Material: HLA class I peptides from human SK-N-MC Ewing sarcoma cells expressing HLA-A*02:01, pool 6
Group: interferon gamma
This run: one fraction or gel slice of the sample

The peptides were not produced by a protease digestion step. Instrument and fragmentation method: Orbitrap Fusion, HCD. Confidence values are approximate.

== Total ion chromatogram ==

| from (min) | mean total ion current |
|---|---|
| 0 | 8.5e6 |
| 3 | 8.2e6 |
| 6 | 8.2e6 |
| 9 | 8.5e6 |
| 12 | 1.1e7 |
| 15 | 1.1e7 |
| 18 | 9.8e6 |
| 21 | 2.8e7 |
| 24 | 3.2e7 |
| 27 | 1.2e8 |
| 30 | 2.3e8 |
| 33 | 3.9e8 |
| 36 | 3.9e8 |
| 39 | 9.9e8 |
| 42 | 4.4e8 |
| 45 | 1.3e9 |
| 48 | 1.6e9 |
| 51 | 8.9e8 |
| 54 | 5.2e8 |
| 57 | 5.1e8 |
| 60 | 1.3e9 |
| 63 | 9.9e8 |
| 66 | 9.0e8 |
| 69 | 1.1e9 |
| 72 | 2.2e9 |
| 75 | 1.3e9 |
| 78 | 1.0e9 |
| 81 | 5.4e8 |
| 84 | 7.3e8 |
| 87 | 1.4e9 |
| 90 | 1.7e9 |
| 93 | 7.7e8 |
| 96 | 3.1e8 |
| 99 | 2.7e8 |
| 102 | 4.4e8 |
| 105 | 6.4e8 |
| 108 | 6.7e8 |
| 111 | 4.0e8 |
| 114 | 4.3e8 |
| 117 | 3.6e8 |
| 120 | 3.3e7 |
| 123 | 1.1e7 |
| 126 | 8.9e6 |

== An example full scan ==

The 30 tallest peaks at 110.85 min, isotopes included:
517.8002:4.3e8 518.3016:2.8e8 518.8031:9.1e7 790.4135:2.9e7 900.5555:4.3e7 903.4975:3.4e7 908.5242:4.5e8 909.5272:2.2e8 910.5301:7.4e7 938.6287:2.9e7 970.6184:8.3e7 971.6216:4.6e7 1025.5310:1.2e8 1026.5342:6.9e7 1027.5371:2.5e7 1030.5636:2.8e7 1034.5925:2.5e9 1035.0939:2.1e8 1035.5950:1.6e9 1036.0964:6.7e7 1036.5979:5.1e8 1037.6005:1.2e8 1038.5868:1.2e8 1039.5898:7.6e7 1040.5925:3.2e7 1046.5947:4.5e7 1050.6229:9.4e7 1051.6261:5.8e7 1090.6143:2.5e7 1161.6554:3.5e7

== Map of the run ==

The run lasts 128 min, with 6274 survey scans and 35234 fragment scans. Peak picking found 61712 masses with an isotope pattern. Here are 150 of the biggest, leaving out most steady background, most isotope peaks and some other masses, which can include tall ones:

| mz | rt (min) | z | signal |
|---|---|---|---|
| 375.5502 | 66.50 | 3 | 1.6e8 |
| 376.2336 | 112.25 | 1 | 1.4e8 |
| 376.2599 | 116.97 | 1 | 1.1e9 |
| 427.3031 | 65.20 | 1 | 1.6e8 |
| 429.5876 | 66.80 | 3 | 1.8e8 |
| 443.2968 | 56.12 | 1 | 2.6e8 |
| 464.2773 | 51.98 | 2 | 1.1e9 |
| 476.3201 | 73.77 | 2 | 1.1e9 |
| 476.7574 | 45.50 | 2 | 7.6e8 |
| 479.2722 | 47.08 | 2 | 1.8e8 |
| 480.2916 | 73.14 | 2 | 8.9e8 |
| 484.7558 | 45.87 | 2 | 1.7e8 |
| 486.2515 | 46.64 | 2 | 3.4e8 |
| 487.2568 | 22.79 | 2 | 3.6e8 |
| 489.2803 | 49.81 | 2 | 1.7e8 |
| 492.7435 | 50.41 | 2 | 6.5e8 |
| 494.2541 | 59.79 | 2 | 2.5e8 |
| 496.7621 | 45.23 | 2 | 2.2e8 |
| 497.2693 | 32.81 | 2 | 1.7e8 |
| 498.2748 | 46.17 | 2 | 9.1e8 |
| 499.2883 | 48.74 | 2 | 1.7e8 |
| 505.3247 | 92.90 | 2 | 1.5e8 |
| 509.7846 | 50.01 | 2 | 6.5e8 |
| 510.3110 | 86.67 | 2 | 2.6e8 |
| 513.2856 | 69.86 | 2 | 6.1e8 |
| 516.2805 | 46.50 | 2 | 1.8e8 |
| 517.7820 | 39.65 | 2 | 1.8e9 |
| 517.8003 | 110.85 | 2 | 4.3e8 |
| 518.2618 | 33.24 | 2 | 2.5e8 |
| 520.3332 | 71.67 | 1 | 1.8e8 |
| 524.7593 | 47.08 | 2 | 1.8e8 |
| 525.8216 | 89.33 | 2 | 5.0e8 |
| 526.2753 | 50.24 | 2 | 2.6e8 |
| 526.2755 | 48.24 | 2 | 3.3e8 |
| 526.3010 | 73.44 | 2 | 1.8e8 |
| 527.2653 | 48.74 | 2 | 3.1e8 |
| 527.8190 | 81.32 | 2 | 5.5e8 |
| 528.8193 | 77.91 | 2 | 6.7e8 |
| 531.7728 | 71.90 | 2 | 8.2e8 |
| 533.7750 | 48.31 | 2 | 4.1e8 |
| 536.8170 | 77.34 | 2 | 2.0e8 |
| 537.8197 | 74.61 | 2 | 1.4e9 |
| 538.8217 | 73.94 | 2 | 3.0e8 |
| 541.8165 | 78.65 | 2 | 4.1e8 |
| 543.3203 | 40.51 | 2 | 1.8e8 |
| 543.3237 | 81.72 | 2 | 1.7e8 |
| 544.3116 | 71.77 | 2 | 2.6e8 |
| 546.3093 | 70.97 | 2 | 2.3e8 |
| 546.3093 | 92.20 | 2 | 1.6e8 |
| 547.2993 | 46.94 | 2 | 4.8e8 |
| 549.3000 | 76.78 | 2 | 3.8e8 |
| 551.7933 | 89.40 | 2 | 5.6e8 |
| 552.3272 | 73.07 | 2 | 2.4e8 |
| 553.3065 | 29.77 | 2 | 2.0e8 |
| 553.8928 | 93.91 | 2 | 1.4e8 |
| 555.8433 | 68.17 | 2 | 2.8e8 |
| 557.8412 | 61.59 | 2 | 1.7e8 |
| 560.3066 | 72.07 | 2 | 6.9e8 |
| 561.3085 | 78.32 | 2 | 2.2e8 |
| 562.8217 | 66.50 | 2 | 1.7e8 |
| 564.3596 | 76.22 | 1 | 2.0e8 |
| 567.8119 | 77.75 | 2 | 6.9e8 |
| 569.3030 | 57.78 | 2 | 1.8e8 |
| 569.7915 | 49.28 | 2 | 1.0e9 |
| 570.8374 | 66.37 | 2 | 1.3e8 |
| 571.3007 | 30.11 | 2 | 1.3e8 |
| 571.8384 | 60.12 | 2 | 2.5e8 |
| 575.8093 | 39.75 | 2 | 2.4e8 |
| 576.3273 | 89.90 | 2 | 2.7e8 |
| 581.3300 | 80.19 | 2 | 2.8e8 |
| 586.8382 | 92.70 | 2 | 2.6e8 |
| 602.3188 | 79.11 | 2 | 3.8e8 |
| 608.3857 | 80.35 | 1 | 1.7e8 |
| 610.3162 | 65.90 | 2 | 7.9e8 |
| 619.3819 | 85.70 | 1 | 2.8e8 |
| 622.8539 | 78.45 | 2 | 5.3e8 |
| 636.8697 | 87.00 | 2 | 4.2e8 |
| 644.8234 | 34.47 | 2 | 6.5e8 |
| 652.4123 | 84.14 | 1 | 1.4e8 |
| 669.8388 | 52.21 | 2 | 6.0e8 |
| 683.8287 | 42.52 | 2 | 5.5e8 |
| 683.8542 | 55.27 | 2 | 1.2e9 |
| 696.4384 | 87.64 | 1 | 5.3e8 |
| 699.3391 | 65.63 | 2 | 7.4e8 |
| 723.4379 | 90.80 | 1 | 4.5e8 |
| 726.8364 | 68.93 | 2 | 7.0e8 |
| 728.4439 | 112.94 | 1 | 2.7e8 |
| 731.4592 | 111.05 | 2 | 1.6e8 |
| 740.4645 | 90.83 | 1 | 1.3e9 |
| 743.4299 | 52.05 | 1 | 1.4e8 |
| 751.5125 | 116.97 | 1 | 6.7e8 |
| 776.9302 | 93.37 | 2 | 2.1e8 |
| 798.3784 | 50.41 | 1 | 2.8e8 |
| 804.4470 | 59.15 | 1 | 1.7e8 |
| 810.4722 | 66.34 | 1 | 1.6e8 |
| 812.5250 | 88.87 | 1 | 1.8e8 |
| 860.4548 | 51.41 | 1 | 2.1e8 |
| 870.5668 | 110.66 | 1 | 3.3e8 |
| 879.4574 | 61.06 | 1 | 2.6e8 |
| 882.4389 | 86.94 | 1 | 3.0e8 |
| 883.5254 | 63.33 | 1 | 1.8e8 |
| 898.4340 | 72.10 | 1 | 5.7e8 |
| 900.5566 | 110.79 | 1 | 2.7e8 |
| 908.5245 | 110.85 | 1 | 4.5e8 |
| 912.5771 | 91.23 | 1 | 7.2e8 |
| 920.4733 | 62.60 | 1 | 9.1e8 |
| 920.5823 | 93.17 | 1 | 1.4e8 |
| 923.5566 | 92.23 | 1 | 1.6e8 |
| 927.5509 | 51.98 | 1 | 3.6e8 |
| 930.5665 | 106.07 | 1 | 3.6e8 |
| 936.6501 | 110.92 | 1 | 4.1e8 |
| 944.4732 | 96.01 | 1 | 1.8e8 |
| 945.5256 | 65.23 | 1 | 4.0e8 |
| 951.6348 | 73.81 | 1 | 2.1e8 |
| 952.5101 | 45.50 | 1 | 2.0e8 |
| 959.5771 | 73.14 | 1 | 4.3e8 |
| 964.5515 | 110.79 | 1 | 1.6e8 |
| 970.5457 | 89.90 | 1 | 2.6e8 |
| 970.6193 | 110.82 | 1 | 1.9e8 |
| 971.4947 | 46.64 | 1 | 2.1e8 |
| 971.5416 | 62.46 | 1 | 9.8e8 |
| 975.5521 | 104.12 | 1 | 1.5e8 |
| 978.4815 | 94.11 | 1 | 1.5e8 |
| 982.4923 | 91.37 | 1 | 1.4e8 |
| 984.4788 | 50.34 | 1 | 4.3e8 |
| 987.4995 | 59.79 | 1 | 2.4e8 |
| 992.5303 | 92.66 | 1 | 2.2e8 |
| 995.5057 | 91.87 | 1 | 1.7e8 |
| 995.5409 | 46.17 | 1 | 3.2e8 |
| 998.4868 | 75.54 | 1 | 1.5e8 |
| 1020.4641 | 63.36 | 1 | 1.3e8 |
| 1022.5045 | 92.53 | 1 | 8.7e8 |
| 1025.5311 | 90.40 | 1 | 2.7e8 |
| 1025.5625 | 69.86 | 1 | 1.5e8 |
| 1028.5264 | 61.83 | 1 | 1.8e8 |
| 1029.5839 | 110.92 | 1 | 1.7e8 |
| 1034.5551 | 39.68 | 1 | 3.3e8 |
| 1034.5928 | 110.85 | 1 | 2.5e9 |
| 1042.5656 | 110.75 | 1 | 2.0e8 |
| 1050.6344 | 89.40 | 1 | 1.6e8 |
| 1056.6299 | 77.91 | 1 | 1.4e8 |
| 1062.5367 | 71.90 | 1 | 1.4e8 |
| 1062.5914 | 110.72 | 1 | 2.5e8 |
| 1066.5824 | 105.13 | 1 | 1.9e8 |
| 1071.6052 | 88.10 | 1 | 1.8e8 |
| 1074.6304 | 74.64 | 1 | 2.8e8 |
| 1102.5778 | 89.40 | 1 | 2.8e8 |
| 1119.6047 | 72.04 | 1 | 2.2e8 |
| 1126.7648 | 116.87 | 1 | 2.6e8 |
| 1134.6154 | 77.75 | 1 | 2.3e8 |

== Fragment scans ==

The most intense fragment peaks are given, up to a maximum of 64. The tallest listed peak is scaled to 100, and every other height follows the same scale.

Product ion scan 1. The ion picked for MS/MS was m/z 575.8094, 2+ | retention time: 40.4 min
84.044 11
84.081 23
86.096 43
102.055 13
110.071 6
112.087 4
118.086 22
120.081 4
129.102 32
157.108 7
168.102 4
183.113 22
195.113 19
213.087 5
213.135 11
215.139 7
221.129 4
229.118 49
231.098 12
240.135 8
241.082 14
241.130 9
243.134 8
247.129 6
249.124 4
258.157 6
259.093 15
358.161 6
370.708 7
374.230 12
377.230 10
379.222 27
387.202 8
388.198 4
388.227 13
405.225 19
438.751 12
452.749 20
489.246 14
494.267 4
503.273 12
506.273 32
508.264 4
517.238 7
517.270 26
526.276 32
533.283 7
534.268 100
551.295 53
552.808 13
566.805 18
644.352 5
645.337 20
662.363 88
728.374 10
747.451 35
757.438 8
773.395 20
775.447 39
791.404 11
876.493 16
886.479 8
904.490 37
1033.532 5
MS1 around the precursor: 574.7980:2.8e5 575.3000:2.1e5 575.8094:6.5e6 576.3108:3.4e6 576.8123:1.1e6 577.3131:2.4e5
Match: RTFEKIEEV [0.99]
Protein: DNA ligase 1 (LIG1, P18858)
Fragment matches:
84.044 11 imm E-H2O
84.081 23 imm K-NH3
86.096 43 imm L/I
102.055 13 imm E
110.071 6 ?
112.087 4 imm R-NH3
118.086 22 y(1)
120.081 4 imm F
129.102 32 ?
157.108 7 ?
168.102 4 ?
183.113 22 ?
195.113 19 ?
213.087 5 ?
213.135 11 ?
215.139 7 int IE-CO
221.129 4 int TF-CO
229.118 49 y(2)-H2O
231.098 12 int EE-CO
240.135 8 ?
241.082 14 int EE-H2O
241.130 9 b(2)-NH3
243.134 8 int IE
247.129 6 y(2)
249.124 4 int TF
258.157 6 b(2)
259.093 15 int EE
358.161 6 y(3)-H2O
370.708 7 ?
374.230 12 ?
377.230 10 a(3)
379.222 27 b(6)-H2O++
387.202 8 ?
388.198 4 b(3)-NH3
388.227 13 b(6)++
405.225 19 b(3)
438.751 12 ?
452.749 20 b(7)++
489.246 14 ?
494.267 4 ?
503.273 12 ?
506.273 32 a(4)
508.264 4 b(8)-H2O++
517.238 7 b(4)-NH3
517.270 26 b(8)++
526.276 32 ?
533.283 7 ?
534.268 100 b(4)
551.295 53 ?
552.808 13 ?
566.805 18 precursor-H2O++
644.352 5 b(5)-H2O
645.337 20 b(5)-NH3
662.363 88 b(5)
728.374 10 ?
747.451 35 a(6)
757.438 8 b(6)-H2O
773.395 20 ?
775.447 39 b(6)
791.404 11 ?
876.493 16 a(7)
886.479 8 b(7)-H2O
904.490 37 b(7)
1033.532 5 b(8)

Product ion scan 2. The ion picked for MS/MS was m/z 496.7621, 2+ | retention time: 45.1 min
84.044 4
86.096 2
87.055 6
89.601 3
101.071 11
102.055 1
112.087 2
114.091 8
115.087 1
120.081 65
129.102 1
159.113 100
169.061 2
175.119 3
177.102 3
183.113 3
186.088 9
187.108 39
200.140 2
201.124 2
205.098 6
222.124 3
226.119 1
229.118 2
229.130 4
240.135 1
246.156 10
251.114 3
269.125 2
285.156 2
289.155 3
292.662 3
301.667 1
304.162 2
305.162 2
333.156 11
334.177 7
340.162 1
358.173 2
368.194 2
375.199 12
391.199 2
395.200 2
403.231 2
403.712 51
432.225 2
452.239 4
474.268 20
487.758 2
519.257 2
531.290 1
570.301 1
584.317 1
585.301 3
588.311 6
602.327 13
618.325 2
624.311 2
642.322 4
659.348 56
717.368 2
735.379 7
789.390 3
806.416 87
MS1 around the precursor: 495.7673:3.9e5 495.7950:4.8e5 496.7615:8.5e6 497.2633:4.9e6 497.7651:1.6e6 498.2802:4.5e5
Match: SVFGQVERA [0.99]
Protein: Non-POU domain-containing octamer-binding protein (NONO, Q15233)
Fragment matches:
84.044 4 imm E-H2O
86.096 2 ?
87.055 6 ?
89.601 3 ?
101.071 11 imm Q
102.055 1 imm E
112.087 2 imm R-NH3
114.091 8 ?
115.087 1 ?
120.081 65 imm F
129.102 1 ?
159.113 100 a(2)
169.061 2 ?
175.119 3 ?
177.102 3 int FG-CO
183.113 3 ?
186.088 9 int GQ
187.108 39 b(2)
200.140 2 ?
201.124 2 int VE-CO
205.098 6 int FG
222.124 3 ?
226.119 1 ?
229.118 2 int VE
229.130 4 y(2)-NH3
240.135 1 ?
246.156 10 y(2)
251.114 3 ?
269.125 2 ?
285.156 2 int GQV
289.155 3 ?
292.662 3 y(5)-H2O++
301.667 1 y(5)++
304.162 2 ?
305.162 2 ?
333.156 11 int FGQ
334.177 7 b(3)
340.162 1 ?
358.173 2 y(3)-NH3
368.194 2 ?
375.199 12 y(3)
391.199 2 b(4)
395.200 2 y(7)-NH3++
403.231 2 ?
403.712 51 y(7)++
432.225 2 int VFGQ
452.239 4 b(8)++
474.268 20 y(4)
487.758 2 precursor-H2O++
519.257 2 b(5)
531.290 1 ?
570.301 1 ?
584.317 1 y(5)-H2O
585.301 3 y(5)-NH3
588.311 6 ?
602.327 13 y(5)
618.325 2 b(6)
624.311 2 ?
642.322 4 y(6)-NH3
659.348 56 y(6)
717.368 2 ?
735.379 7 ?
789.390 3 y(7)-NH3
806.416 87 y(7)

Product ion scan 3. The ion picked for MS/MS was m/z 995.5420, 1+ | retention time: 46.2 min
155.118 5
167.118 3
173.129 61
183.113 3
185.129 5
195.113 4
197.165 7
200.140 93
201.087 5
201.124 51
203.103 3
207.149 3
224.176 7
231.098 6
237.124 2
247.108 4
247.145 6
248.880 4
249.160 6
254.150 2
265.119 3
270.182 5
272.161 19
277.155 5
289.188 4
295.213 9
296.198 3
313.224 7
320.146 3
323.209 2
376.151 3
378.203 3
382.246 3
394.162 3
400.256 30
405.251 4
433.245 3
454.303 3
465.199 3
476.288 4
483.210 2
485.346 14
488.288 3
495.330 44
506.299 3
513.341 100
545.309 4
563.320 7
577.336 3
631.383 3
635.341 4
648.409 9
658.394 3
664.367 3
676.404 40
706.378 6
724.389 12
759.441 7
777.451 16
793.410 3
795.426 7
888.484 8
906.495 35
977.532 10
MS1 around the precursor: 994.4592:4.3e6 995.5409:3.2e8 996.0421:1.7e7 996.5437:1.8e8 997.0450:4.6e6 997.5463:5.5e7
Match: SLAKIYTEA [0.99]
Protein: Histone H1.10 (H1-10, Q92522)
Fragment matches:
155.118 5 ?
167.118 3 ?
173.129 61 a(2)
183.113 3 ?
185.129 5 int LA
195.113 4 ?
197.165 7 ?
200.140 93 int AK
201.087 5 y(2)-H2O
201.124 51 b(2)
203.103 3 int TE-CO
207.149 3 ?
224.176 7 ?
231.098 6 int TE
237.124 2 int YT-CO
247.108 4 int YT-H2O
247.145 6 ?
248.880 4 ?
249.160 6 int IY-CO
254.150 2 ?
265.119 3 int YT
270.182 5 ?
272.161 19 b(3)
277.155 5 int IY
289.188 4 ?
295.213 9 ?
296.198 3 ?
313.224 7 int LAK
320.146 3 y(3)
323.209 2 ?
376.151 3 int YTE-H2O
378.203 3 int IYT
382.246 3 b(4)-H2O
394.162 3 int YTE
400.256 30 b(4)
405.251 4 int KIY
433.245 3 ?
454.303 3 ?
465.199 3 y(4)-H2O
476.288 4 int AKIY
483.210 2 y(4)
485.346 14 a(5)
488.288 3 ?
495.330 44 b(5)-H2O
506.299 3 int KIYT
513.341 100 b(5)
545.309 4 ?
563.320 7 ?
577.336 3 ?
631.383 3 ?
635.341 4 ?
648.409 9 a(6)
658.394 3 b(6)-H2O
664.367 3 ?
676.404 40 b(6)
706.378 6 y(6)-H2O
724.389 12 y(6)
759.441 7 b(7)-H2O
777.451 16 b(7)
793.410 3 ?
795.426 7 y(7)
888.484 8 b(8)-H2O
906.495 35 b(8)
977.532 10 precursor-H2O

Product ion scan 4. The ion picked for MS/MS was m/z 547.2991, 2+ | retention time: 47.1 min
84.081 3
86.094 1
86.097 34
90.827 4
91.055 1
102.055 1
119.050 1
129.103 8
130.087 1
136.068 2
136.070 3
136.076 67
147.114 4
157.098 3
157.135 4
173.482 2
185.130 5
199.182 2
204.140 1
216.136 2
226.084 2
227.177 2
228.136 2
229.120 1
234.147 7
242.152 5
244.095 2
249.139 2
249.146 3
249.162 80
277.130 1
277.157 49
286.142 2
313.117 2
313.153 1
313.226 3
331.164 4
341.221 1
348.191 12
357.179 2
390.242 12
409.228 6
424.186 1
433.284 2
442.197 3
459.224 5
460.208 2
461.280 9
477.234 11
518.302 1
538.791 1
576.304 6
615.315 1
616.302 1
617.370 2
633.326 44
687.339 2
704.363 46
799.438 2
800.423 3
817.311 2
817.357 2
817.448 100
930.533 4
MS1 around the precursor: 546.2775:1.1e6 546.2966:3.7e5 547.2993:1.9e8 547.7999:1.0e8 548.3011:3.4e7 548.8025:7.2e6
Match: YLAEVSNGLK [0.95]
Protein: Leucine-rich repeat-containing protein 34 (LRRC34, Q8IZ02)
Fragment matches:
84.081 3 imm K-NH3
86.094 1 ?
86.097 34 imm L/I
90.827 4 ?
91.055 1 ?
102.055 1 imm E
119.050 1 ?
129.103 8 y(1)-H2O
130.087 1 y(1)-NH3
136.068 2 ?
136.070 3 ?
136.076 67 imm Y
147.114 4 y(1)
157.098 3 ?
157.135 4 int LA-CO
173.482 2 ?
185.130 5 int LA
199.182 2 ?
204.140 1 ?
216.136 2 ?
226.084 2 ?
227.177 2 ?
228.136 2 ?
229.120 1 int EV
234.147 7 ?
242.152 5 ?
244.095 2 ?
249.139 2 ?
249.146 3 ?
249.162 80 a(2)
277.130 1 ?
277.157 49 b(2)
286.142 2 ?
313.117 2 ?
313.153 1 ?
313.226 3 ?
331.164 4 ?
341.221 1 ?
348.191 12 b(3)
357.179 2 ?
390.242 12 ?
409.228 6 y(8)++
424.186 1 ?
433.284 2 ?
442.197 3 ?
459.224 5 b(4)-H2O
460.208 2 ?
461.280 9 ?
477.234 11 b(4)
518.302 1 y(5)
538.791 1 precursor-NH3++
576.304 6 b(5)
615.315 1 ?
616.302 1 ?
617.370 2 y(6)
633.326 44 ?
687.339 2 ?
704.363 46 ?
799.438 2 y(8)-H2O
800.423 3 y(8)-NH3
817.311 2 ?
817.357 2 ?
817.448 100 y(8)
930.533 4 y(9)

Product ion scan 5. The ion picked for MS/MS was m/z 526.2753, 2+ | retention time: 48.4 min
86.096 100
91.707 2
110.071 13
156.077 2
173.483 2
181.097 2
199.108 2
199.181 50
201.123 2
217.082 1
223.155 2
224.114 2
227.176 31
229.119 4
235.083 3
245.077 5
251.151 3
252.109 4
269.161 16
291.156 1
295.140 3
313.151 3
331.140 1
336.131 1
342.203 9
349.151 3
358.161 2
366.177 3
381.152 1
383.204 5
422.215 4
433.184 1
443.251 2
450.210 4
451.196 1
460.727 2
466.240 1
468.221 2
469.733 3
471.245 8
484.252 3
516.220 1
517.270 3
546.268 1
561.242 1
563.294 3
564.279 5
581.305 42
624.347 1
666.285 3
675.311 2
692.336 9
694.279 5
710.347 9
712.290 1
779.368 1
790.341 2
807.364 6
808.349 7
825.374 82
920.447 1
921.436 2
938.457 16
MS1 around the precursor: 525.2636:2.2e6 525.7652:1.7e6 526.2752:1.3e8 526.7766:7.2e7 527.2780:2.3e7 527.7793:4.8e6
Match: LLDEPTNHL [0.70]; ILDEPTNHL [0.30]
These differ only by I and L, which have the same mass.
Protein: ATP-binding cassette sub-family F member 2 (ABCF2, Q9UG63) (or a close relative)
Fragment matches, taking the likeliest candidate:
86.096 100 imm L/I
91.707 2 ?
110.071 13 imm H
156.077 2 ?
173.483 2 ?
181.097 2 int PT-H2O
199.108 2 int PT
199.181 50 a(2)
201.123 2 int LD-CO
217.082 1 int DE-CO
223.155 2 ?
224.114 2 int NH-CO
227.176 31 b(2)
229.119 4 int LD
235.083 3 ?
245.077 5 int DE
251.151 3 y(2)-H2O
252.109 4 int NH
269.161 16 y(2)
291.156 1 y(5)++
295.140 3 int PTN-H2O
313.151 3 int PTN
331.140 1 ?
336.131 1 ?
342.203 9 b(3)
349.151 3 ?
358.161 2 int LDE
366.177 3 y(3)-NH3
381.152 1 ?
383.204 5 y(3)
422.215 4 ?
433.184 1 ?
443.251 2 a(4)
450.210 4 int PTNH
451.196 1 ?
460.727 2 b(8)++
466.240 1 y(4)-H2O
468.221 2 ?
469.733 3 y(8)++
471.245 8 b(4)
484.252 3 y(4)
516.220 1 ?
517.270 3 precursor-H2O++
546.268 1 ?
561.242 1 ?
563.294 3 y(5)-H2O
564.279 5 y(5)-NH3
581.305 42 y(5)
624.347 1 ?
666.285 3 ?
675.311 2 ?
692.336 9 y(6)-H2O
694.279 5 ?
710.347 9 y(6)
712.290 1 ?
779.368 1 ?
790.341 2 ?
807.364 6 y(7)-H2O
808.349 7 y(7)-NH3
825.374 82 y(7)
920.447 1 b(8)
921.436 2 y(8)-NH3
938.457 16 y(8)

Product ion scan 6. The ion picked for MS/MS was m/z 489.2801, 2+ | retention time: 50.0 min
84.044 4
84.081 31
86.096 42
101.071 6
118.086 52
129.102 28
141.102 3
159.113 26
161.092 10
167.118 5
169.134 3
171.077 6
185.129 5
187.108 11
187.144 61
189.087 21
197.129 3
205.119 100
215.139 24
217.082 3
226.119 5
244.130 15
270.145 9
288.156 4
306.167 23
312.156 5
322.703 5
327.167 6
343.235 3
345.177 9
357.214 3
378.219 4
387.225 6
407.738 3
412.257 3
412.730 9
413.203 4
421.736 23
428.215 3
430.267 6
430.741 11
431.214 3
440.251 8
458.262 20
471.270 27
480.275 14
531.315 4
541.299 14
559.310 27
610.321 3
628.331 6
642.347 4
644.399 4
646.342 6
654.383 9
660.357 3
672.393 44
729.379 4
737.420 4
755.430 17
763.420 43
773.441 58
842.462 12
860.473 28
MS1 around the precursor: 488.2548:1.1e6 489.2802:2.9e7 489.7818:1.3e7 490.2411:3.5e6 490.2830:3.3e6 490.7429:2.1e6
Match: TLKDTITSV [0.99]
Protein: Conserved oligomeric Golgi complex subunit 5 (COG5, Q9UP83)
Fragment matches:
84.044 4 ?
84.081 31 imm K-NH3
86.096 42 imm L/I
101.071 6 ?
118.086 52 y(1)
129.102 28 ?
141.102 3 ?
159.113 26 ?
161.092 10 int TS-CO
167.118 5 ?
169.134 3 ?
171.077 6 int TS-H2O
185.129 5 ?
187.108 11 y(2)-H2O
187.144 61 a(2)
189.087 21 int TS
197.129 3 b(2)-H2O
205.119 100 y(2)
215.139 24 b(2)
217.082 3 int DT
226.119 5 ?
244.130 15 int KD
270.145 9 ?
288.156 4 y(3)-H2O
306.167 23 y(3)
312.156 5 ?
322.703 5 ?
327.167 6 int KDT-H2O
343.235 3 b(3)
345.177 9 int KDT
357.214 3 int LKD
378.219 4 b(7)-H2O++
387.225 6 b(7)++
407.738 3 ?
412.257 3 ?
412.730 9 ?
413.203 4 ?
421.736 23 b(8)-H2O++
428.215 3 ?
430.267 6 a(4)
430.741 11 b(8)++
431.214 3 int DTIT
440.251 8 b(4)-H2O
458.262 20 b(4)
471.270 27 ?
480.275 14 precursor-H2O++
531.315 4 a(5)
541.299 14 b(5)-H2O
559.310 27 b(5)
610.321 3 ?
628.331 6 ?
642.347 4 ?
644.399 4 a(6)
646.342 6 ?
654.383 9 b(6)-H2O
660.357 3 ?
672.393 44 b(6)
729.379 4 ?
737.420 4 ?
755.430 17 b(7)-H2O
763.420 43 y(7)
773.441 58 b(7)
842.462 12 b(8)-H2O
860.473 28 b(8)

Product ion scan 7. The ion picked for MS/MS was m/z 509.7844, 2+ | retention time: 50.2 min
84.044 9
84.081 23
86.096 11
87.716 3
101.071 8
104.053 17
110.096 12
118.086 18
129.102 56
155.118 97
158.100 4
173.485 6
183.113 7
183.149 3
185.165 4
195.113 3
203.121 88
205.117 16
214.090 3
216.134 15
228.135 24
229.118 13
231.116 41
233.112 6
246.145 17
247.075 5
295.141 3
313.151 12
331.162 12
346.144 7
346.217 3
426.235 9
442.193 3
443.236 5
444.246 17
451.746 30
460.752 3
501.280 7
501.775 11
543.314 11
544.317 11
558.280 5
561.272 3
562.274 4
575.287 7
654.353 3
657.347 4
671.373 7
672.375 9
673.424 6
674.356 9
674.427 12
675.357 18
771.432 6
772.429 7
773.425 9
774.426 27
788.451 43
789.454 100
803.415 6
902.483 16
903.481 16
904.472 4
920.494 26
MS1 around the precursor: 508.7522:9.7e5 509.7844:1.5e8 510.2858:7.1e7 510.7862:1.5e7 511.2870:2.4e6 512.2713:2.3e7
Match: VMDSKIVQV [0.99]
Protein: Importin subunit alpha-5 (KPNA1, P52294) (or a close relative)
Fragment matches:
84.044 9 imm Q-NH3
84.081 23 imm K-NH3
86.096 11 imm L/I
87.716 3 ?
101.071 8 imm Q
104.053 17 imm M
110.096 12 ?
118.086 18 y(1)
129.102 56 ?
155.118 97 ?
158.100 4 ?
173.485 6 ?
183.113 7 ?
183.149 3 ?
185.165 4 ?
195.113 3 ?
203.121 88 a(2)
205.117 16 ?
214.090 3 ?
216.134 15 ?
228.135 24 y(2)-H2O
229.118 13 y(2)-NH3
231.116 41 b(2)
233.112 6 ?
246.145 17 y(2)
247.075 5 ?
295.141 3 ?
313.151 12 int DSK-H2O
331.162 12 int DSK
346.144 7 b(3)
346.217 3 ?
426.235 9 ?
442.193 3 ?
443.236 5 ?
444.246 17 int DSKI
451.746 30 ?
460.752 3 ?
501.280 7 ?
501.775 11 ?
543.314 11 ?
544.317 11 ?
558.280 5 ?
561.272 3 b(5)
562.274 4 ?
575.287 7 ?
654.353 3 ?
657.347 4 ?
671.373 7 ?
672.375 9 ?
673.424 6 y(6)
674.356 9 b(6)
674.427 12 ?
675.357 18 ?
771.432 6 y(7)-NH3
772.429 7 ?
773.425 9 b(7)
774.426 27 ?
788.451 43 y(7)
789.454 100 ?
803.415 6 ?
902.483 16 ?
903.481 16 ?
904.472 4 ?
920.494 26 ?

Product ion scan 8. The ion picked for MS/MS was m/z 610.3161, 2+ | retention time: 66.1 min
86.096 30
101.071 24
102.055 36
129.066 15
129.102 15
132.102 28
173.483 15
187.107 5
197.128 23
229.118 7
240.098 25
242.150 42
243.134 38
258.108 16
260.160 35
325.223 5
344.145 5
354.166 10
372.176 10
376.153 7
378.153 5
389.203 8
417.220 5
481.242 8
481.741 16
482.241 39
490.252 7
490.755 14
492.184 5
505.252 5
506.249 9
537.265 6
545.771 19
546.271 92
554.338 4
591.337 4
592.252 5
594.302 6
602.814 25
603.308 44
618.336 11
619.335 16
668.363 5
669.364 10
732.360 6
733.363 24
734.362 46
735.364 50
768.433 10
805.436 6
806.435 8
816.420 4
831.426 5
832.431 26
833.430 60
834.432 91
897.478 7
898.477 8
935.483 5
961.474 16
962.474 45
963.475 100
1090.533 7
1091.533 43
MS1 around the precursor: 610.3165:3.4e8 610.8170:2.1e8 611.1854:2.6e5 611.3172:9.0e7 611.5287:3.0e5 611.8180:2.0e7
Match: KLM[Oxidation]DLDVEQL [0.99]
Protein: Proliferating cell nuclear antigen (PCNA, P12004)
Fragment matches:
86.096 30 imm L/I
101.071 24 imm Q
102.055 36 imm E
129.066 15 ?
129.102 15 ?
132.102 28 y(1)
173.483 15 ?
187.107 5 ?
197.128 23 ?
229.118 7 ?
240.098 25 ?
242.150 42 y(2)-H2O
243.134 38 y(2)-NH3
258.108 16 ?
260.160 35 y(2)
325.223 5 b(3)-CH4SO
344.145 5 ?
354.166 10 ?
372.176 10 y(3)-NH3
376.153 7 ?
378.153 5 ?
389.203 8 y(3)
417.220 5 ?
481.242 8 ?
481.741 16 ?
482.241 39 ?
490.252 7 ?
490.755 14 ?
492.184 5 ?
505.252 5 ?
506.249 9 ?
537.265 6 ?
545.771 19 ?
546.271 92 ?
554.338 4 ?
591.337 4 ?
592.252 5 ?
594.302 6 ?
602.814 25 ?
603.308 44 ?
618.336 11 ?
619.335 16 ?
668.363 5 b(6)-CH4SO
669.364 10 ?
732.360 6 b(6)
733.363 24 ?
734.362 46 ?
735.364 50 ?
768.433 10 ?
805.436 6 ?
806.435 8 ?
816.420 4 ?
831.426 5 b(7)
832.431 26 ?
833.430 60 ?
834.432 91 ?
897.478 7 ?
898.477 8 ?
935.483 5 ?
961.474 16 ?
962.474 45 ?
963.475 100 ?
1090.533 7 ?
1091.533 43 y(9)

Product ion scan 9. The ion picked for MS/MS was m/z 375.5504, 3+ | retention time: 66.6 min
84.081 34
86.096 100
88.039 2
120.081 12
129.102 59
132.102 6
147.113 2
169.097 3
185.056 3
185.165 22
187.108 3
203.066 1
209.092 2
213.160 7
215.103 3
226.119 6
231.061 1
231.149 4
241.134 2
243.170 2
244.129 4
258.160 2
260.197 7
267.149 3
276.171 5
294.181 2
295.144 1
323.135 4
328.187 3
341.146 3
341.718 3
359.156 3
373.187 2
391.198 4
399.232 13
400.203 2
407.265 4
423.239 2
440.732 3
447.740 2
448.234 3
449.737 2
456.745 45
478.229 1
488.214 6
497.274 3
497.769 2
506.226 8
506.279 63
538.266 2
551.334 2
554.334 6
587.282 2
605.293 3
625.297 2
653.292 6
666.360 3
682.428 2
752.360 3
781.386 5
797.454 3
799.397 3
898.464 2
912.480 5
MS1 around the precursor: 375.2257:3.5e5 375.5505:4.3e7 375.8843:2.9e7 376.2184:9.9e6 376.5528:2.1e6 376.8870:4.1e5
Match: IVDDKFFKL [0.99]
Protein: U3 small nucleolar ribonucleoprotein protein MPP10 (MPHOSPH10, O00566)
Fragment matches:
84.081 34 imm K-NH3
86.096 100 imm L/I
88.039 2 imm D
120.081 12 imm F
129.102 59 ?
132.102 6 y(1)
147.113 2 ?
169.097 3 ?
185.056 3 ?
185.165 22 a(2)
187.108 3 int VD-CO
203.066 1 int DD-CO
209.092 2 ?
213.160 7 b(2)
215.103 3 int VD
226.119 6 ?
231.061 1 int DD
231.149 4 ?
241.134 2 ?
243.170 2 y(2)-NH3
244.129 4 int DK
258.160 2 ?
260.197 7 y(2)
267.149 3 int FF-CO
276.171 5 int KF
294.181 2 ?
295.144 1 int FF
323.135 4 ?
328.187 3 b(3)
341.146 3 ?
341.718 3 y(5)++
359.156 3 int DDK
373.187 2 ?
391.198 4 int DKF
399.232 13 y(6)++
400.203 2 ?
407.265 4 y(3)
423.239 2 int KFF
440.732 3 ?
447.740 2 y(7)-H2O++
448.234 3 y(7)-NH3++
449.737 2 ?
456.745 45 y(7)++
478.229 1 ?
488.214 6 ?
497.274 3 b(8)++
497.769 2 y(8)-NH3++
506.226 8 int DDKF
506.279 63 y(8)++
538.266 2 int DKFF
551.334 2 int KFFK
554.334 6 y(4)
587.282 2 ?
605.293 3 ?
625.297 2 ?
653.292 6 ?
666.360 3 ?
682.428 2 y(5)
752.360 3 ?
781.386 5 ?
797.454 3 y(6)
799.397 3 ?
898.464 2 ?
912.480 5 y(7)

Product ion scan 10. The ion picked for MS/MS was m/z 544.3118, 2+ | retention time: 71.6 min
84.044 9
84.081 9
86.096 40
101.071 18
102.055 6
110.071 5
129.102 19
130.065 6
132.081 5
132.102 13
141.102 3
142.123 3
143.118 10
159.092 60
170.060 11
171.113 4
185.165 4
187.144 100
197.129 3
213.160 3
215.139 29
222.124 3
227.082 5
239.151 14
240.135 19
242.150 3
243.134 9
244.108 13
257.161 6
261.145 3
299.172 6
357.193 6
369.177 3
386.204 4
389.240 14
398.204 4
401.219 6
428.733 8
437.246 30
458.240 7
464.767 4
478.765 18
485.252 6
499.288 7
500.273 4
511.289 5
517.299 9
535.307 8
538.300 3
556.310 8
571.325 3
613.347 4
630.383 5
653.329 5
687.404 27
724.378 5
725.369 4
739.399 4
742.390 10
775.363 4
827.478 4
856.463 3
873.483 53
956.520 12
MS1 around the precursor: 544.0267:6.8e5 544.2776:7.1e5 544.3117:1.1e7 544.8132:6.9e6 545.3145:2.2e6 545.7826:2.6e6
Match: TLWGIQKEL [0.99]
Protein: L-lactate dehydrogenase A chain (LDHA, P00338)
Fragment matches:
84.044 9 imm E-H2O
84.081 9 imm K-NH3
86.096 40 imm L/I
101.071 18 imm Q
102.055 6 imm E
110.071 5 ?
129.102 19 ?
130.065 6 ?
132.081 5 ?
132.102 13 y(1)
141.102 3 ?
142.123 3 ?
143.118 10 int GI-CO
159.092 60 imm W
170.060 11 ?
171.113 4 int GI
185.165 4 ?
187.144 100 a(2)
197.129 3 b(2)-H2O
213.160 3 ?
215.139 29 b(2)
222.124 3 ?
227.082 5 ?
239.151 14 ?
240.135 19 ?
242.150 3 int IQ
243.134 9 y(2)-H2O
244.108 13 int WG
257.161 6 int QK
261.145 3 y(2)
299.172 6 int GIQ
357.193 6 int LWG
369.177 3 ?
386.204 4 int QKE
389.240 14 y(3)
398.204 4 ?
401.219 6 b(3)
428.733 8 y(7)-NH3++
437.246 30 y(7)++
458.240 7 b(4)
464.767 4 ?
478.765 18 b(8)++
485.252 6 int WGIQ
499.288 7 y(4)-H2O
500.273 4 y(4)-NH3
511.289 5 ?
517.299 9 y(4)
535.307 8 precursor-H2O++
538.300 3 ?
556.310 8 ?
571.325 3 b(5)
613.347 4 ?
630.383 5 y(5)
653.329 5 ?
687.404 27 y(6)
724.378 5 ?
725.369 4 ?
739.399 4 ?
742.390 10 ?
775.363 4 ?
827.478 4 b(7)
856.463 3 y(7)-NH3
873.483 53 y(7)
956.520 12 b(8)

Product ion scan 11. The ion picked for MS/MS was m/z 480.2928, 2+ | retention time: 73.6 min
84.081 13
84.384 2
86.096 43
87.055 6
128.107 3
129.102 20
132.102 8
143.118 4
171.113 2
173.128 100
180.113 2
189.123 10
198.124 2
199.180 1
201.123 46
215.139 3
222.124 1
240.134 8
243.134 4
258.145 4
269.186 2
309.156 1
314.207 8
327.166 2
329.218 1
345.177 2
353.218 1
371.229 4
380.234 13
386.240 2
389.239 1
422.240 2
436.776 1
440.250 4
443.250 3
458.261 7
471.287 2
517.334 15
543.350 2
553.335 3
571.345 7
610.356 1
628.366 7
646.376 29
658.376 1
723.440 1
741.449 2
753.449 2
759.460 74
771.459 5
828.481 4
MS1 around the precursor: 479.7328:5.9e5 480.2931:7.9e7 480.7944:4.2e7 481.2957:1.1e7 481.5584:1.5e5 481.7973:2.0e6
Match: SLLEKSLGL [0.99]
Protein: Eukaryotic translation elongation factor 1 epsilon-1 (EEF1E1, O43324)
Fragment matches:
84.081 13 imm K-NH3
84.384 2 ?
86.096 43 imm L/I
87.055 6 ?
128.107 3 ?
129.102 20 ?
132.102 8 y(1)
143.118 4 ?
171.113 2 y(2)-H2O
173.128 100 a(2)
180.113 2 ?
189.123 10 y(2)
198.124 2 ?
199.180 1 ?
201.123 46 b(2)
215.139 3 int LE-CO
222.124 1 ?
240.134 8 int EK-H2O
243.134 4 int LE
258.145 4 int EK
269.186 2 ?
309.156 1 ?
314.207 8 b(3)
327.166 2 int EKS-H2O
329.218 1 int KSL
345.177 2 int EKS
353.218 1 ?
371.229 4 y(4)-H2O
380.234 13 y(7)++
386.240 2 int KSLG
389.239 1 y(4)
422.240 2 ?
436.776 1 y(8)++
440.250 4 ?
443.250 3 b(4)
458.261 7 int LEKS
471.287 2 precursor-H2O++
517.334 15 y(5)
543.350 2 a(5)
553.335 3 b(5)-H2O
571.345 7 b(5)
610.356 1 ?
628.366 7 y(6)-H2O
646.376 29 y(6)
658.376 1 b(6)
723.440 1 ?
741.449 2 y(7)-H2O
753.449 2 b(7)-H2O
759.460 74 y(7)
771.459 5 b(7)
828.481 4 b(8)

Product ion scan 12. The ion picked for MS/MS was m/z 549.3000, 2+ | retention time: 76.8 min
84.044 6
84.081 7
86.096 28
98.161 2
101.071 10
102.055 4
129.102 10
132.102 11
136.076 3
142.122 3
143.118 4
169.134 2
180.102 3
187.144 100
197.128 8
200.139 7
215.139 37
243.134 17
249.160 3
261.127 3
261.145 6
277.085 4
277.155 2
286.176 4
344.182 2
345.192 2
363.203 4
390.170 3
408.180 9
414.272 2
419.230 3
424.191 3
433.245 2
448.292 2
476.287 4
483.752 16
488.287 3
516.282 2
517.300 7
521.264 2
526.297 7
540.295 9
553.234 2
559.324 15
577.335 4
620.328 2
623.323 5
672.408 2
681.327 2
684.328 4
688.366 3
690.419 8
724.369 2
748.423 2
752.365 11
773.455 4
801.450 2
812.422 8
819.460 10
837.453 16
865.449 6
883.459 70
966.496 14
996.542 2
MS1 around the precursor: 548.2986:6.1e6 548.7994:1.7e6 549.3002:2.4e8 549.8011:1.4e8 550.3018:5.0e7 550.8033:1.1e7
Match: TLAKYLM[Oxidation]EL [0.99]
Protein: G2/mitotic-specific cyclin-B1 (CCNB1, P14635) (or a close relative)
Fragment matches:
84.044 6 imm E-H2O
84.081 7 imm K-NH3
86.096 28 imm L/I
98.161 2 ?
101.071 10 ?
102.055 4 imm E
129.102 10 ?
132.102 11 y(1)
136.076 3 imm Y
142.122 3 ?
143.118 4 ?
169.134 2 ?
180.102 3 ?
187.144 100 a(2)
197.128 8 b(2)-H2O
200.139 7 int AK
215.139 37 b(2)
243.134 17 y(2)-H2O
249.160 3 int YL-CO
261.127 3 int LM[Oxidation]
261.145 6 y(2)
277.085 4 int M[Oxidation]E
277.155 2 int YL
286.176 4 b(3)
344.182 2 y(3)-CH4SO
345.192 2 ?
363.203 4 int AKY
390.170 3 y(3)-H2O
408.180 9 y(3)
414.272 2 b(4)
419.230 3 b(7)++
424.191 3 int YLM[Oxidation]
433.245 2 ?
448.292 2 ?
476.287 4 int LAKY
483.752 16 b(8)++
488.287 3 ?
516.282 2 ?
517.300 7 precursor-CH4SO++
521.264 2 y(4)
526.297 7 ?
540.295 9 precursor-H2O++
553.234 2 int YLM[Oxidation]E
559.324 15 b(5)-H2O
577.335 4 b(5)
620.328 2 y(5)-CH4SO
623.323 5 ?
672.408 2 b(6)-H2O
681.327 2 ?
684.328 4 y(5)
688.366 3 ?
690.419 8 b(6)
724.369 2 ?
748.423 2 y(6)-CH4SO
752.365 11 ?
773.455 4 b(7)-CH4SO
801.450 2 ?
812.422 8 y(6)
819.460 10 y(7)-CH4SO
837.453 16 b(7)
865.449 6 y(7)-H2O
883.459 70 y(7)
966.496 14 b(8)
996.542 2 y(8)

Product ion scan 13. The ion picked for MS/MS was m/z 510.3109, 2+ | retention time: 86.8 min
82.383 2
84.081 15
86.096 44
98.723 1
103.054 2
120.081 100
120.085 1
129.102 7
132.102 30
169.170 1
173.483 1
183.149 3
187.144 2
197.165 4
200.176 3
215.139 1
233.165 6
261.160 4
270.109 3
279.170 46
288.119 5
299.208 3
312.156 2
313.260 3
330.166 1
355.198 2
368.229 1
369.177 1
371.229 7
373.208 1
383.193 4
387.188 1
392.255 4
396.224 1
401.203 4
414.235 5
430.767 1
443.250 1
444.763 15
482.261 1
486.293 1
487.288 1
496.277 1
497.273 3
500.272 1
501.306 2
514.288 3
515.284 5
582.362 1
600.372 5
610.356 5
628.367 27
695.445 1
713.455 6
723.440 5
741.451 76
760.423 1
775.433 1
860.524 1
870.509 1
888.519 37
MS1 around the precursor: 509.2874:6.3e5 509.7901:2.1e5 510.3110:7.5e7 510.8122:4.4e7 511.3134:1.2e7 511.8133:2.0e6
Match: KVADTILFL [0.99]
Protein: Pre-rRNA-processing protein TSR1 homolog (TSR1, Q2NL82)
Fragment matches:
82.383 2 ?
84.081 15 imm K-NH3
86.096 44 imm L/I
98.723 1 ?
103.054 2 ?
120.081 100 imm F
120.085 1 ?
129.102 7 ?
132.102 30 y(1)
169.170 1 ?
173.483 1 ?
183.149 3 ?
187.144 2 int TI-CO
197.165 4 ?
200.176 3 a(2)
215.139 1 int TI
233.165 6 ?
261.160 4 y(2)-H2O
270.109 3 int ADT-H2O
279.170 46 y(2)
288.119 5 int ADT
299.208 3 b(3)
312.156 2 int DTI-H2O
313.260 3 ?
330.166 1 int DTI
355.198 2 ?
368.229 1 ?
369.177 1 ?
371.229 7 b(7)++
373.208 1 ?
383.193 4 ?
387.188 1 int VADT
392.255 4 y(3)
396.224 1 b(4)-H2O
401.203 4 int ADTI
414.235 5 b(4)
430.767 1 ?
443.250 1 int DTIL
444.763 15 b(8)++
482.261 1 ?
486.293 1 ?
487.288 1 a(5)
496.277 1 ?
497.273 3 b(5)-H2O
500.272 1 ?
501.306 2 precursor-H2O++
514.288 3 ?
515.284 5 b(5)
582.362 1 ?
600.372 5 a(6)
610.356 5 b(6)-H2O
628.367 27 b(6)
695.445 1 ?
713.455 6 a(7)
723.440 5 b(7)-H2O
741.451 76 b(7)
760.423 1 ?
775.433 1 ?
860.524 1 a(8)
870.509 1 b(8)-H2O
888.519 37 b(8)

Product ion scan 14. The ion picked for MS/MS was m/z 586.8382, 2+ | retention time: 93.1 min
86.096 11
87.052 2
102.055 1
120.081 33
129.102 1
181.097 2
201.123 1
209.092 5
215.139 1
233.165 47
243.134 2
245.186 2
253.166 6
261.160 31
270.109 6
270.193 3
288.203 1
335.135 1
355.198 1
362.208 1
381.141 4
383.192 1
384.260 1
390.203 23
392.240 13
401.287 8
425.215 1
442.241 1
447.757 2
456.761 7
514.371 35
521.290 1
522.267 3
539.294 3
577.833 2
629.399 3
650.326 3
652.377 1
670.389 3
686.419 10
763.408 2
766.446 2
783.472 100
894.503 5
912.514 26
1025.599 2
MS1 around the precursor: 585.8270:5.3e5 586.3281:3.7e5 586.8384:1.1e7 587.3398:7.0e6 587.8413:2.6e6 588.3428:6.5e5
Match: FLEPGDLRLL [0.99]
Protein: Cytochrome c oxidase subunit 2 (MT-CO2, P00403)
Fragment matches:
86.096 11 imm L/I
87.052 2 ?
102.055 1 imm E
120.081 33 imm F
129.102 1 ?
181.097 2 ?
201.123 1 ?
209.092 5 ?
215.139 1 int LE-CO
233.165 47 a(2)
243.134 2 int LE
245.186 2 y(2)
253.166 6 ?
261.160 31 b(2)
270.109 6 int PGD
270.193 3 int LR
288.203 1 ?
335.135 1 ?
355.198 1 ?
362.208 1 a(3)
381.141 4 ?
383.192 1 int PGDL
384.260 1 y(3)-NH3
390.203 23 b(3)
392.240 13 y(7)++
401.287 8 y(3)
425.215 1 ?
442.241 1 int GDLR
447.757 2 y(8)-H2O++
456.761 7 y(8)++
514.371 35 y(4)
521.290 1 b(9)++
522.267 3 ?
539.294 3 int PGDLR
577.833 2 precursor-H2O++
629.399 3 y(5)
650.326 3 ?
652.377 1 int PGDLRL
670.389 3 ?
686.419 10 y(6)
763.408 2 ?
766.446 2 y(7)-NH3
783.472 100 y(7)
894.503 5 y(8)-H2O
912.514 26 y(8)
1025.599 2 y(9)

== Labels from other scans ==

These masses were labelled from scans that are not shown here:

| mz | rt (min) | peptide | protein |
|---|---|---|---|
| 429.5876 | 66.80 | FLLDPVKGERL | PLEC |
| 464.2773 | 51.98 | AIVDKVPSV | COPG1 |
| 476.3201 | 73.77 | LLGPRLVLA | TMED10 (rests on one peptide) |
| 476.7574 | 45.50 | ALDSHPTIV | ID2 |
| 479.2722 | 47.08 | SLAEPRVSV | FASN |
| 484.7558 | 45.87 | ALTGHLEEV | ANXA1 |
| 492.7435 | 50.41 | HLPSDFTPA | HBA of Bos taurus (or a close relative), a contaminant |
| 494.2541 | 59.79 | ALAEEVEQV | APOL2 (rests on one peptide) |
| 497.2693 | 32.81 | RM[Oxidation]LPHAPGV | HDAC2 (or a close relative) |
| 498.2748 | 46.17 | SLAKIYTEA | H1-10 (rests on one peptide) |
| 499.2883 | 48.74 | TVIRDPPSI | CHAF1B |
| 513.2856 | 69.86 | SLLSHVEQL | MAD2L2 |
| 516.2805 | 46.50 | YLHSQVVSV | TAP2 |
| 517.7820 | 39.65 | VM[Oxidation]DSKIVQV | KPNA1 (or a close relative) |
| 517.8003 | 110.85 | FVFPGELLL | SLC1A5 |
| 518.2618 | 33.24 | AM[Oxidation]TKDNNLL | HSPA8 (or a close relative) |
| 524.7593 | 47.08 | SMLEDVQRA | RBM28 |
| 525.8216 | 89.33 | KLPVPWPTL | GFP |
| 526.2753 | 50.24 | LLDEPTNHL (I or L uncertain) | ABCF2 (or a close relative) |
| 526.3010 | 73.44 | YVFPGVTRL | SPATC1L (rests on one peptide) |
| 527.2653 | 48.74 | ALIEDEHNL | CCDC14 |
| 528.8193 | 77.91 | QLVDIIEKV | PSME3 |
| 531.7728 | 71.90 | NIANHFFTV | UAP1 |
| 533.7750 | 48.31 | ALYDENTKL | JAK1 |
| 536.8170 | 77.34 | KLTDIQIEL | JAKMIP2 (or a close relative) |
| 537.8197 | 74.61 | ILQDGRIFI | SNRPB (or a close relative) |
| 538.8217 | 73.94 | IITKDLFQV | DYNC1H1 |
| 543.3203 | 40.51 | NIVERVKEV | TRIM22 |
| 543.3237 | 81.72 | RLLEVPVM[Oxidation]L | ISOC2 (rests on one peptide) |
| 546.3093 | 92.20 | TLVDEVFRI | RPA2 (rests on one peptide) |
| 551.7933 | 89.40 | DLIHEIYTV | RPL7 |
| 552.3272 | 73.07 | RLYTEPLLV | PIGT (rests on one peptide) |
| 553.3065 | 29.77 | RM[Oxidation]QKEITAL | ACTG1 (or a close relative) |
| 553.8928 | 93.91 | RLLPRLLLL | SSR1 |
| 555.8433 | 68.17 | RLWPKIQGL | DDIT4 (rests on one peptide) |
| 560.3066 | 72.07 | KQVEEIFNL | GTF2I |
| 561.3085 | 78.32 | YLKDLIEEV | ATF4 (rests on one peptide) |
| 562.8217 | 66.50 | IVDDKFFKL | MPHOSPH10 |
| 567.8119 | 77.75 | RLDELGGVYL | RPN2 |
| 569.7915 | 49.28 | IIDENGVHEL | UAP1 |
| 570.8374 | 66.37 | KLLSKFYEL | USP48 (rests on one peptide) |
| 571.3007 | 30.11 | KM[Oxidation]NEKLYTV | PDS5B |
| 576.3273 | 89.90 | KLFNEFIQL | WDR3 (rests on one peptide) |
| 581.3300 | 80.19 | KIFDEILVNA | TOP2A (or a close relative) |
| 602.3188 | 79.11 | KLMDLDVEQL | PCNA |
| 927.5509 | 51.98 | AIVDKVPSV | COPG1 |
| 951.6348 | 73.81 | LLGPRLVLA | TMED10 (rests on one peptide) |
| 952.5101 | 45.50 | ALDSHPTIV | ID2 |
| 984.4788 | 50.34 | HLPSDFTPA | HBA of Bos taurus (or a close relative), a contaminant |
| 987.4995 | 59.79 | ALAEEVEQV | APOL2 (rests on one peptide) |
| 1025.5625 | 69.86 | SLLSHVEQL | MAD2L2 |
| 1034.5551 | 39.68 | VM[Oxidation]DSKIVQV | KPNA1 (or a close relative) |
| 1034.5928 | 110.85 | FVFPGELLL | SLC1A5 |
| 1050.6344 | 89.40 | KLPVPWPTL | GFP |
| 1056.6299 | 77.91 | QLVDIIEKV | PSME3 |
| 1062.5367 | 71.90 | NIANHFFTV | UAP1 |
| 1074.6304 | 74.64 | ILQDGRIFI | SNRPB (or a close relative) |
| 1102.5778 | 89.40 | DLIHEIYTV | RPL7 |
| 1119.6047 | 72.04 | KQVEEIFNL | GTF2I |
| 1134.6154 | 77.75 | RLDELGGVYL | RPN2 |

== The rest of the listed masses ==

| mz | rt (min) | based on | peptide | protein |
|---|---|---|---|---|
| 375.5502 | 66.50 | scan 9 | IVDDKFFKL | MPHOSPH10 |
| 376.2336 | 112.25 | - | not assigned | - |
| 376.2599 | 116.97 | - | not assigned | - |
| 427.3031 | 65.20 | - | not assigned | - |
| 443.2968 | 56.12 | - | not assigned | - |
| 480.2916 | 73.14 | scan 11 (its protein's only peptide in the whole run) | SLLEKSLGL | EEF1E1 (rests on one peptide) |
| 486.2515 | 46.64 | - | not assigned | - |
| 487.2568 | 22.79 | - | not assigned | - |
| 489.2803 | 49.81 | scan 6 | TLKDTITSV | COG5 |
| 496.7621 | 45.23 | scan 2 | SVFGQVERA | NONO |
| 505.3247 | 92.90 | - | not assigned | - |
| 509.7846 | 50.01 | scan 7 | VMDSKIVQV | KPNA1 (or a close relative) |
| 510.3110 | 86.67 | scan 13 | KVADTILFL | TSR1 |
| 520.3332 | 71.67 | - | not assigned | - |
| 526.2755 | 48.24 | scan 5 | LLDEPTNHL (I or L uncertain) | ABCF2 (or a close relative) |
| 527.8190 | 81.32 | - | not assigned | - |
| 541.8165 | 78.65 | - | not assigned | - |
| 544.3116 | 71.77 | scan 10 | TLWGIQKEL | LDHA |
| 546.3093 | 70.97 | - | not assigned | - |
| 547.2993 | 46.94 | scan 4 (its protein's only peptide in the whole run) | YLAEVSNGLK | LRRC34 (rests on one peptide) |
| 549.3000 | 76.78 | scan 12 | TLAKYLM[Oxidation]EL | CCNB1 (or a close relative) |
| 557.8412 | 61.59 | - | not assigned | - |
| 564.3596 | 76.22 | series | probably an ethoxylated polymer, in a series 44.026 Da apart in neutral mass | - |
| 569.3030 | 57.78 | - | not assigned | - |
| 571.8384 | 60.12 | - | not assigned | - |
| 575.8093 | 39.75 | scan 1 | RTFEKIEEV | LIG1 |
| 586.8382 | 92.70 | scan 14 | FLEPGDLRLL | MT-CO2 |
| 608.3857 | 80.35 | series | probably an ethoxylated polymer, in a series 44.026 Da apart in neutral mass | - |
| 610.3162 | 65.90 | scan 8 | KLM[Oxidation]DLDVEQL | PCNA |
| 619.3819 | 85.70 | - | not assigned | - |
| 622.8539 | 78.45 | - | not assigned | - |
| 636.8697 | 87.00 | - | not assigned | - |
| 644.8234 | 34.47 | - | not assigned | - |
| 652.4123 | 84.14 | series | probably an ethoxylated polymer, in a series 44.026 Da apart in neutral mass | - |
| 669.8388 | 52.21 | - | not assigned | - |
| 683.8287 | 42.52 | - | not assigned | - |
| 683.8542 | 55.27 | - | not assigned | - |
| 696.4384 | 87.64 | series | probably an ethoxylated polymer, in a series 44.026 Da apart in neutral mass | - |
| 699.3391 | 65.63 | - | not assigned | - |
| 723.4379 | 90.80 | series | probably an ethoxylated polymer, in a series 44.026 Da apart in neutral mass | - |
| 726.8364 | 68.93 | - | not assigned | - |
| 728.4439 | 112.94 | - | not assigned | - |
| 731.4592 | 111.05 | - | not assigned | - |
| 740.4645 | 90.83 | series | probably an ethoxylated polymer, in a series 44.026 Da apart in neutral mass | - |
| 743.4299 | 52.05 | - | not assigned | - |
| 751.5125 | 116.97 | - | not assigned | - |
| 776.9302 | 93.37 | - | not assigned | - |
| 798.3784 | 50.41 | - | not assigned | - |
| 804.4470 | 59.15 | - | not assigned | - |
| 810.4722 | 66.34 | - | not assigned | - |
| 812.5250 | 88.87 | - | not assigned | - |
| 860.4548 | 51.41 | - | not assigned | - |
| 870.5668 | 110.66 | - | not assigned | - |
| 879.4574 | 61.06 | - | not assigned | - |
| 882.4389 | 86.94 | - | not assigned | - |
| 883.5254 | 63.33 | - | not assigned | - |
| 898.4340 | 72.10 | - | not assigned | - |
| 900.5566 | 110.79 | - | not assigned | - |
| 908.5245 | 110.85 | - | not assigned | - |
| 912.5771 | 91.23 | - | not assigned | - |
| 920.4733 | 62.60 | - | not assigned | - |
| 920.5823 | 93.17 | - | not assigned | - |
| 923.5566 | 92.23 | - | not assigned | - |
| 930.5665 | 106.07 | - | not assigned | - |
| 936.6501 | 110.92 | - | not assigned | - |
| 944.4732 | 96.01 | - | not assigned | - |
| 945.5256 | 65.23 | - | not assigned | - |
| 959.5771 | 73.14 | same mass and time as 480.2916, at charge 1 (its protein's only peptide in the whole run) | SLLEKSLGL | EEF1E1 (rests on one peptide) |
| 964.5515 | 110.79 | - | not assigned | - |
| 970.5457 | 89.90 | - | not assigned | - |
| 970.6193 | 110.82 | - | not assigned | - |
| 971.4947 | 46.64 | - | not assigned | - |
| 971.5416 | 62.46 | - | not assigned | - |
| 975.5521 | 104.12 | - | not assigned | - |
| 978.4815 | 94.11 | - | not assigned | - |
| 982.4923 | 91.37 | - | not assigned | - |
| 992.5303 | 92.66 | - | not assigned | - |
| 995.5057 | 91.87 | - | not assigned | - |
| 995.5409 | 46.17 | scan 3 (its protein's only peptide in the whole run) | SLAKIYTEA | H1-10 (rests on one peptide) |
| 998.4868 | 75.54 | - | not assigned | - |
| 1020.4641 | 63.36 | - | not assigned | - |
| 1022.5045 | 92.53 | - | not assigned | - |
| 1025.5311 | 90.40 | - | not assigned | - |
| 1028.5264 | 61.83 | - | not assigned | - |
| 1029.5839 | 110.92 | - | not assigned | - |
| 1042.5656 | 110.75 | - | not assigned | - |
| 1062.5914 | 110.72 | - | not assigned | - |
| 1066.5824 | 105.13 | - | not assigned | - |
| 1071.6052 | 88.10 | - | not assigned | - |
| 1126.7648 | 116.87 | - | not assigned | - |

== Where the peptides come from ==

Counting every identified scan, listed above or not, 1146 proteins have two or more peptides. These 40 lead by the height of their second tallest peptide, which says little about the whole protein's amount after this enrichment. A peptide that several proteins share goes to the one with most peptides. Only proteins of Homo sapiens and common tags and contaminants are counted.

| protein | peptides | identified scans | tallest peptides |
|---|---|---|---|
| UDP-N-acetylhexosamine pyrophosphorylase (UAP1, Q16222) | 2 | 53 | 1.0e9 8.2e8 |
| Cytoplasmic dynein 1 heavy chain 1 (DYNC1H1, Q14204) | 15 | 33 | 3.0e8 1.2e8 1.8e7 |
| Importin subunit alpha-5 (KPNA1, P52294) | 3 | 65 | 1.8e9 1.1e8 4.5e6 |
| Hemoglobin subunit alpha (HBA, P01966, Bos taurus), a common contaminant | 4 | 20 | 6.5e8 9.1e7 1.3e7 |
| Protein transport protein Sec61 subunit alpha isoform 1 (SEC61A1, P61619) | 4 | 28 | 1.1e8 8.9e7 7.7e5 |
| U3 small nucleolar ribonucleoprotein protein MPP10 (MPHOSPH10, O00566) | 3 | 21 | 1.7e8 8.0e7 1.1e7 |
| GTP-binding nuclear protein Ran (RAN, P62826) | 2 | 12 | 1.3e8 7.2e7 |
| Focal adhesion kinase 1 (PTK2, Q05397) | 4 | 21 | 1.0e8 6.2e7 2.6e6 |
| Signal transducer and activator of transcription 1-alpha/beta (STAT1, P42224) | 10 | 23 | 5.7e7 5.7e7 1.2e7 |
| ATP-binding cassette sub-family F member 1 (ABCF1, Q8NE71) | 3 | 16 | 9.4e7 5.6e7 5.8e6 |
| DNA topoisomerase 2-alpha (TOP2A, P11388) | 8 | 28 | 2.8e8 4.7e7 9.9e6 |
| ATP-binding cassette sub-family F member 2 (ABCF2, Q9UG63) | 4 | 32 | 3.3e8 4.6e7 7.5e5 |
| Actin-binding protein WASF1 (WASF1, Q92558) | 2 | 8 | 6.6e7 4.6e7 |
| Vimentin (VIM, P08670) | 8 | 28 | 5.9e7 4.2e7 4.1e7 |
| Catenin alpha-1 (CTNNA1, P35221) | 5 | 11 | 4.6e7 3.9e7 7.1e5 |
| Centromere-associated protein E (CENPE, Q02224) | 6 | 16 | 9.4e7 3.7e7 4.4e6 |
| Intraflagellar transport protein 74 homolog (IFT74, Q96LB3) | 3 | 10 | 3.6e7 3.4e7 6.2e5 |
| Plectin (PLEC, Q15149) | 13 | 27 | 1.8e8 2.6e7 3.0e6 |
| Chromodomain-helicase-DNA-binding protein 4 (CHD4, Q14839) | 4 | 21 | 6.2e7 2.5e7 3.4e6 |
| DNA repair and recombination protein RAD54B (RAD54B, Q9Y620) | 3 | 7 | 5.2e7 2.5e7 1.7e6 |
| Heat shock cognate 71 kDa protein (HSPA8, P11142) | 8 | 34 | 2.5e8 2.4e7 2.0e7 |
| Serine/threonine-protein kinase ATR (ATR, Q13535) | 6 | 24 | 4.3e7 2.4e7 1.1e7 |
| Huntingtin-associated protein 1 (HAP1, P54257) | 2 | 13 | 2.4e7 2.3e7 |
| DNA damage-binding protein 1 (DDB1, Q16531) | 7 | 22 | 1.2e8 2.2e7 1.6e7 |
| Eukaryotic translation initiation factor 3 subunit H (EIF3H, O15372) | 6 | 11 | 3.2e7 2.2e7 6.4e6 |
| Trafficking protein particle complex subunit 4 (TRAPPC4, Q9Y296) | 3 | 11 | 4.3e7 2.1e7 1.0e7 |
| NudC domain-containing protein 3 (NUDCD3, Q8IVD9) | 2 | 6 | 2.3e7 2.1e7 |
| Activity-dependent neuroprotector homeobox protein 2 (ADNP2, Q6IQ32) | 2 | 16 | 5.5e7 2.0e7 |
| Cyclic AMP-dependent transcription factor ATF-3 (ATF3, P18847) | 2 | 8 | 1.1e8 2.0e7 |
| Nuclear pore complex protein Nup205 (NUP205, Q92621) | 8 | 17 | 5.6e7 1.9e7 1.2e7 |
| Small ribosomal subunit protein uS4 (RPS9, P46781) | 4 | 7 | 2.2e7 1.9e7 1.6e6 |
| Cbp/p300-interacting transactivator 2 (CITED2, Q99967) | 7 | 24 | 5.5e7 1.8e7 5.8e6 |
| Double-strand-break repair protein rad21 homolog (RAD21, O60216) | 6 | 17 | 2.0e7 1.8e7 1.5e7 |
| T-complex protein 1 subunit eta (CCT7, Q99832) | 3 | 10 | 1.1e8 1.8e7 1.4e6 |
| Transportin-3 (TNPO3, Q9Y5L0) | 2 | 9 | 3.9e7 1.8e7 |
| Ubiquitin carboxyl-terminal hydrolase 39 (USP39, Q53GS9) | 2 | 6 | 3.8e7 1.7e7 |
| Centriolin (CNTRL, Q7Z7A1) | 3 | 5 | 2.0e7 1.7e7 4.7e5 |
| Glutamate receptor ionotropic, kainate 3 (GRIK3, Q13003) | 3 | 8 | 4.9e7 1.6e7 1.4e6 |
| Protein BCAP (ODF2L, Q9ULJ1) | 4 | 7 | 1.7e7 1.6e7 4.8e5 |
| DNA-dependent protein kinase catalytic subunit (PRKDC, P78527) | 21 | 42 | 4.7e7 1.5e7 1.3e7 |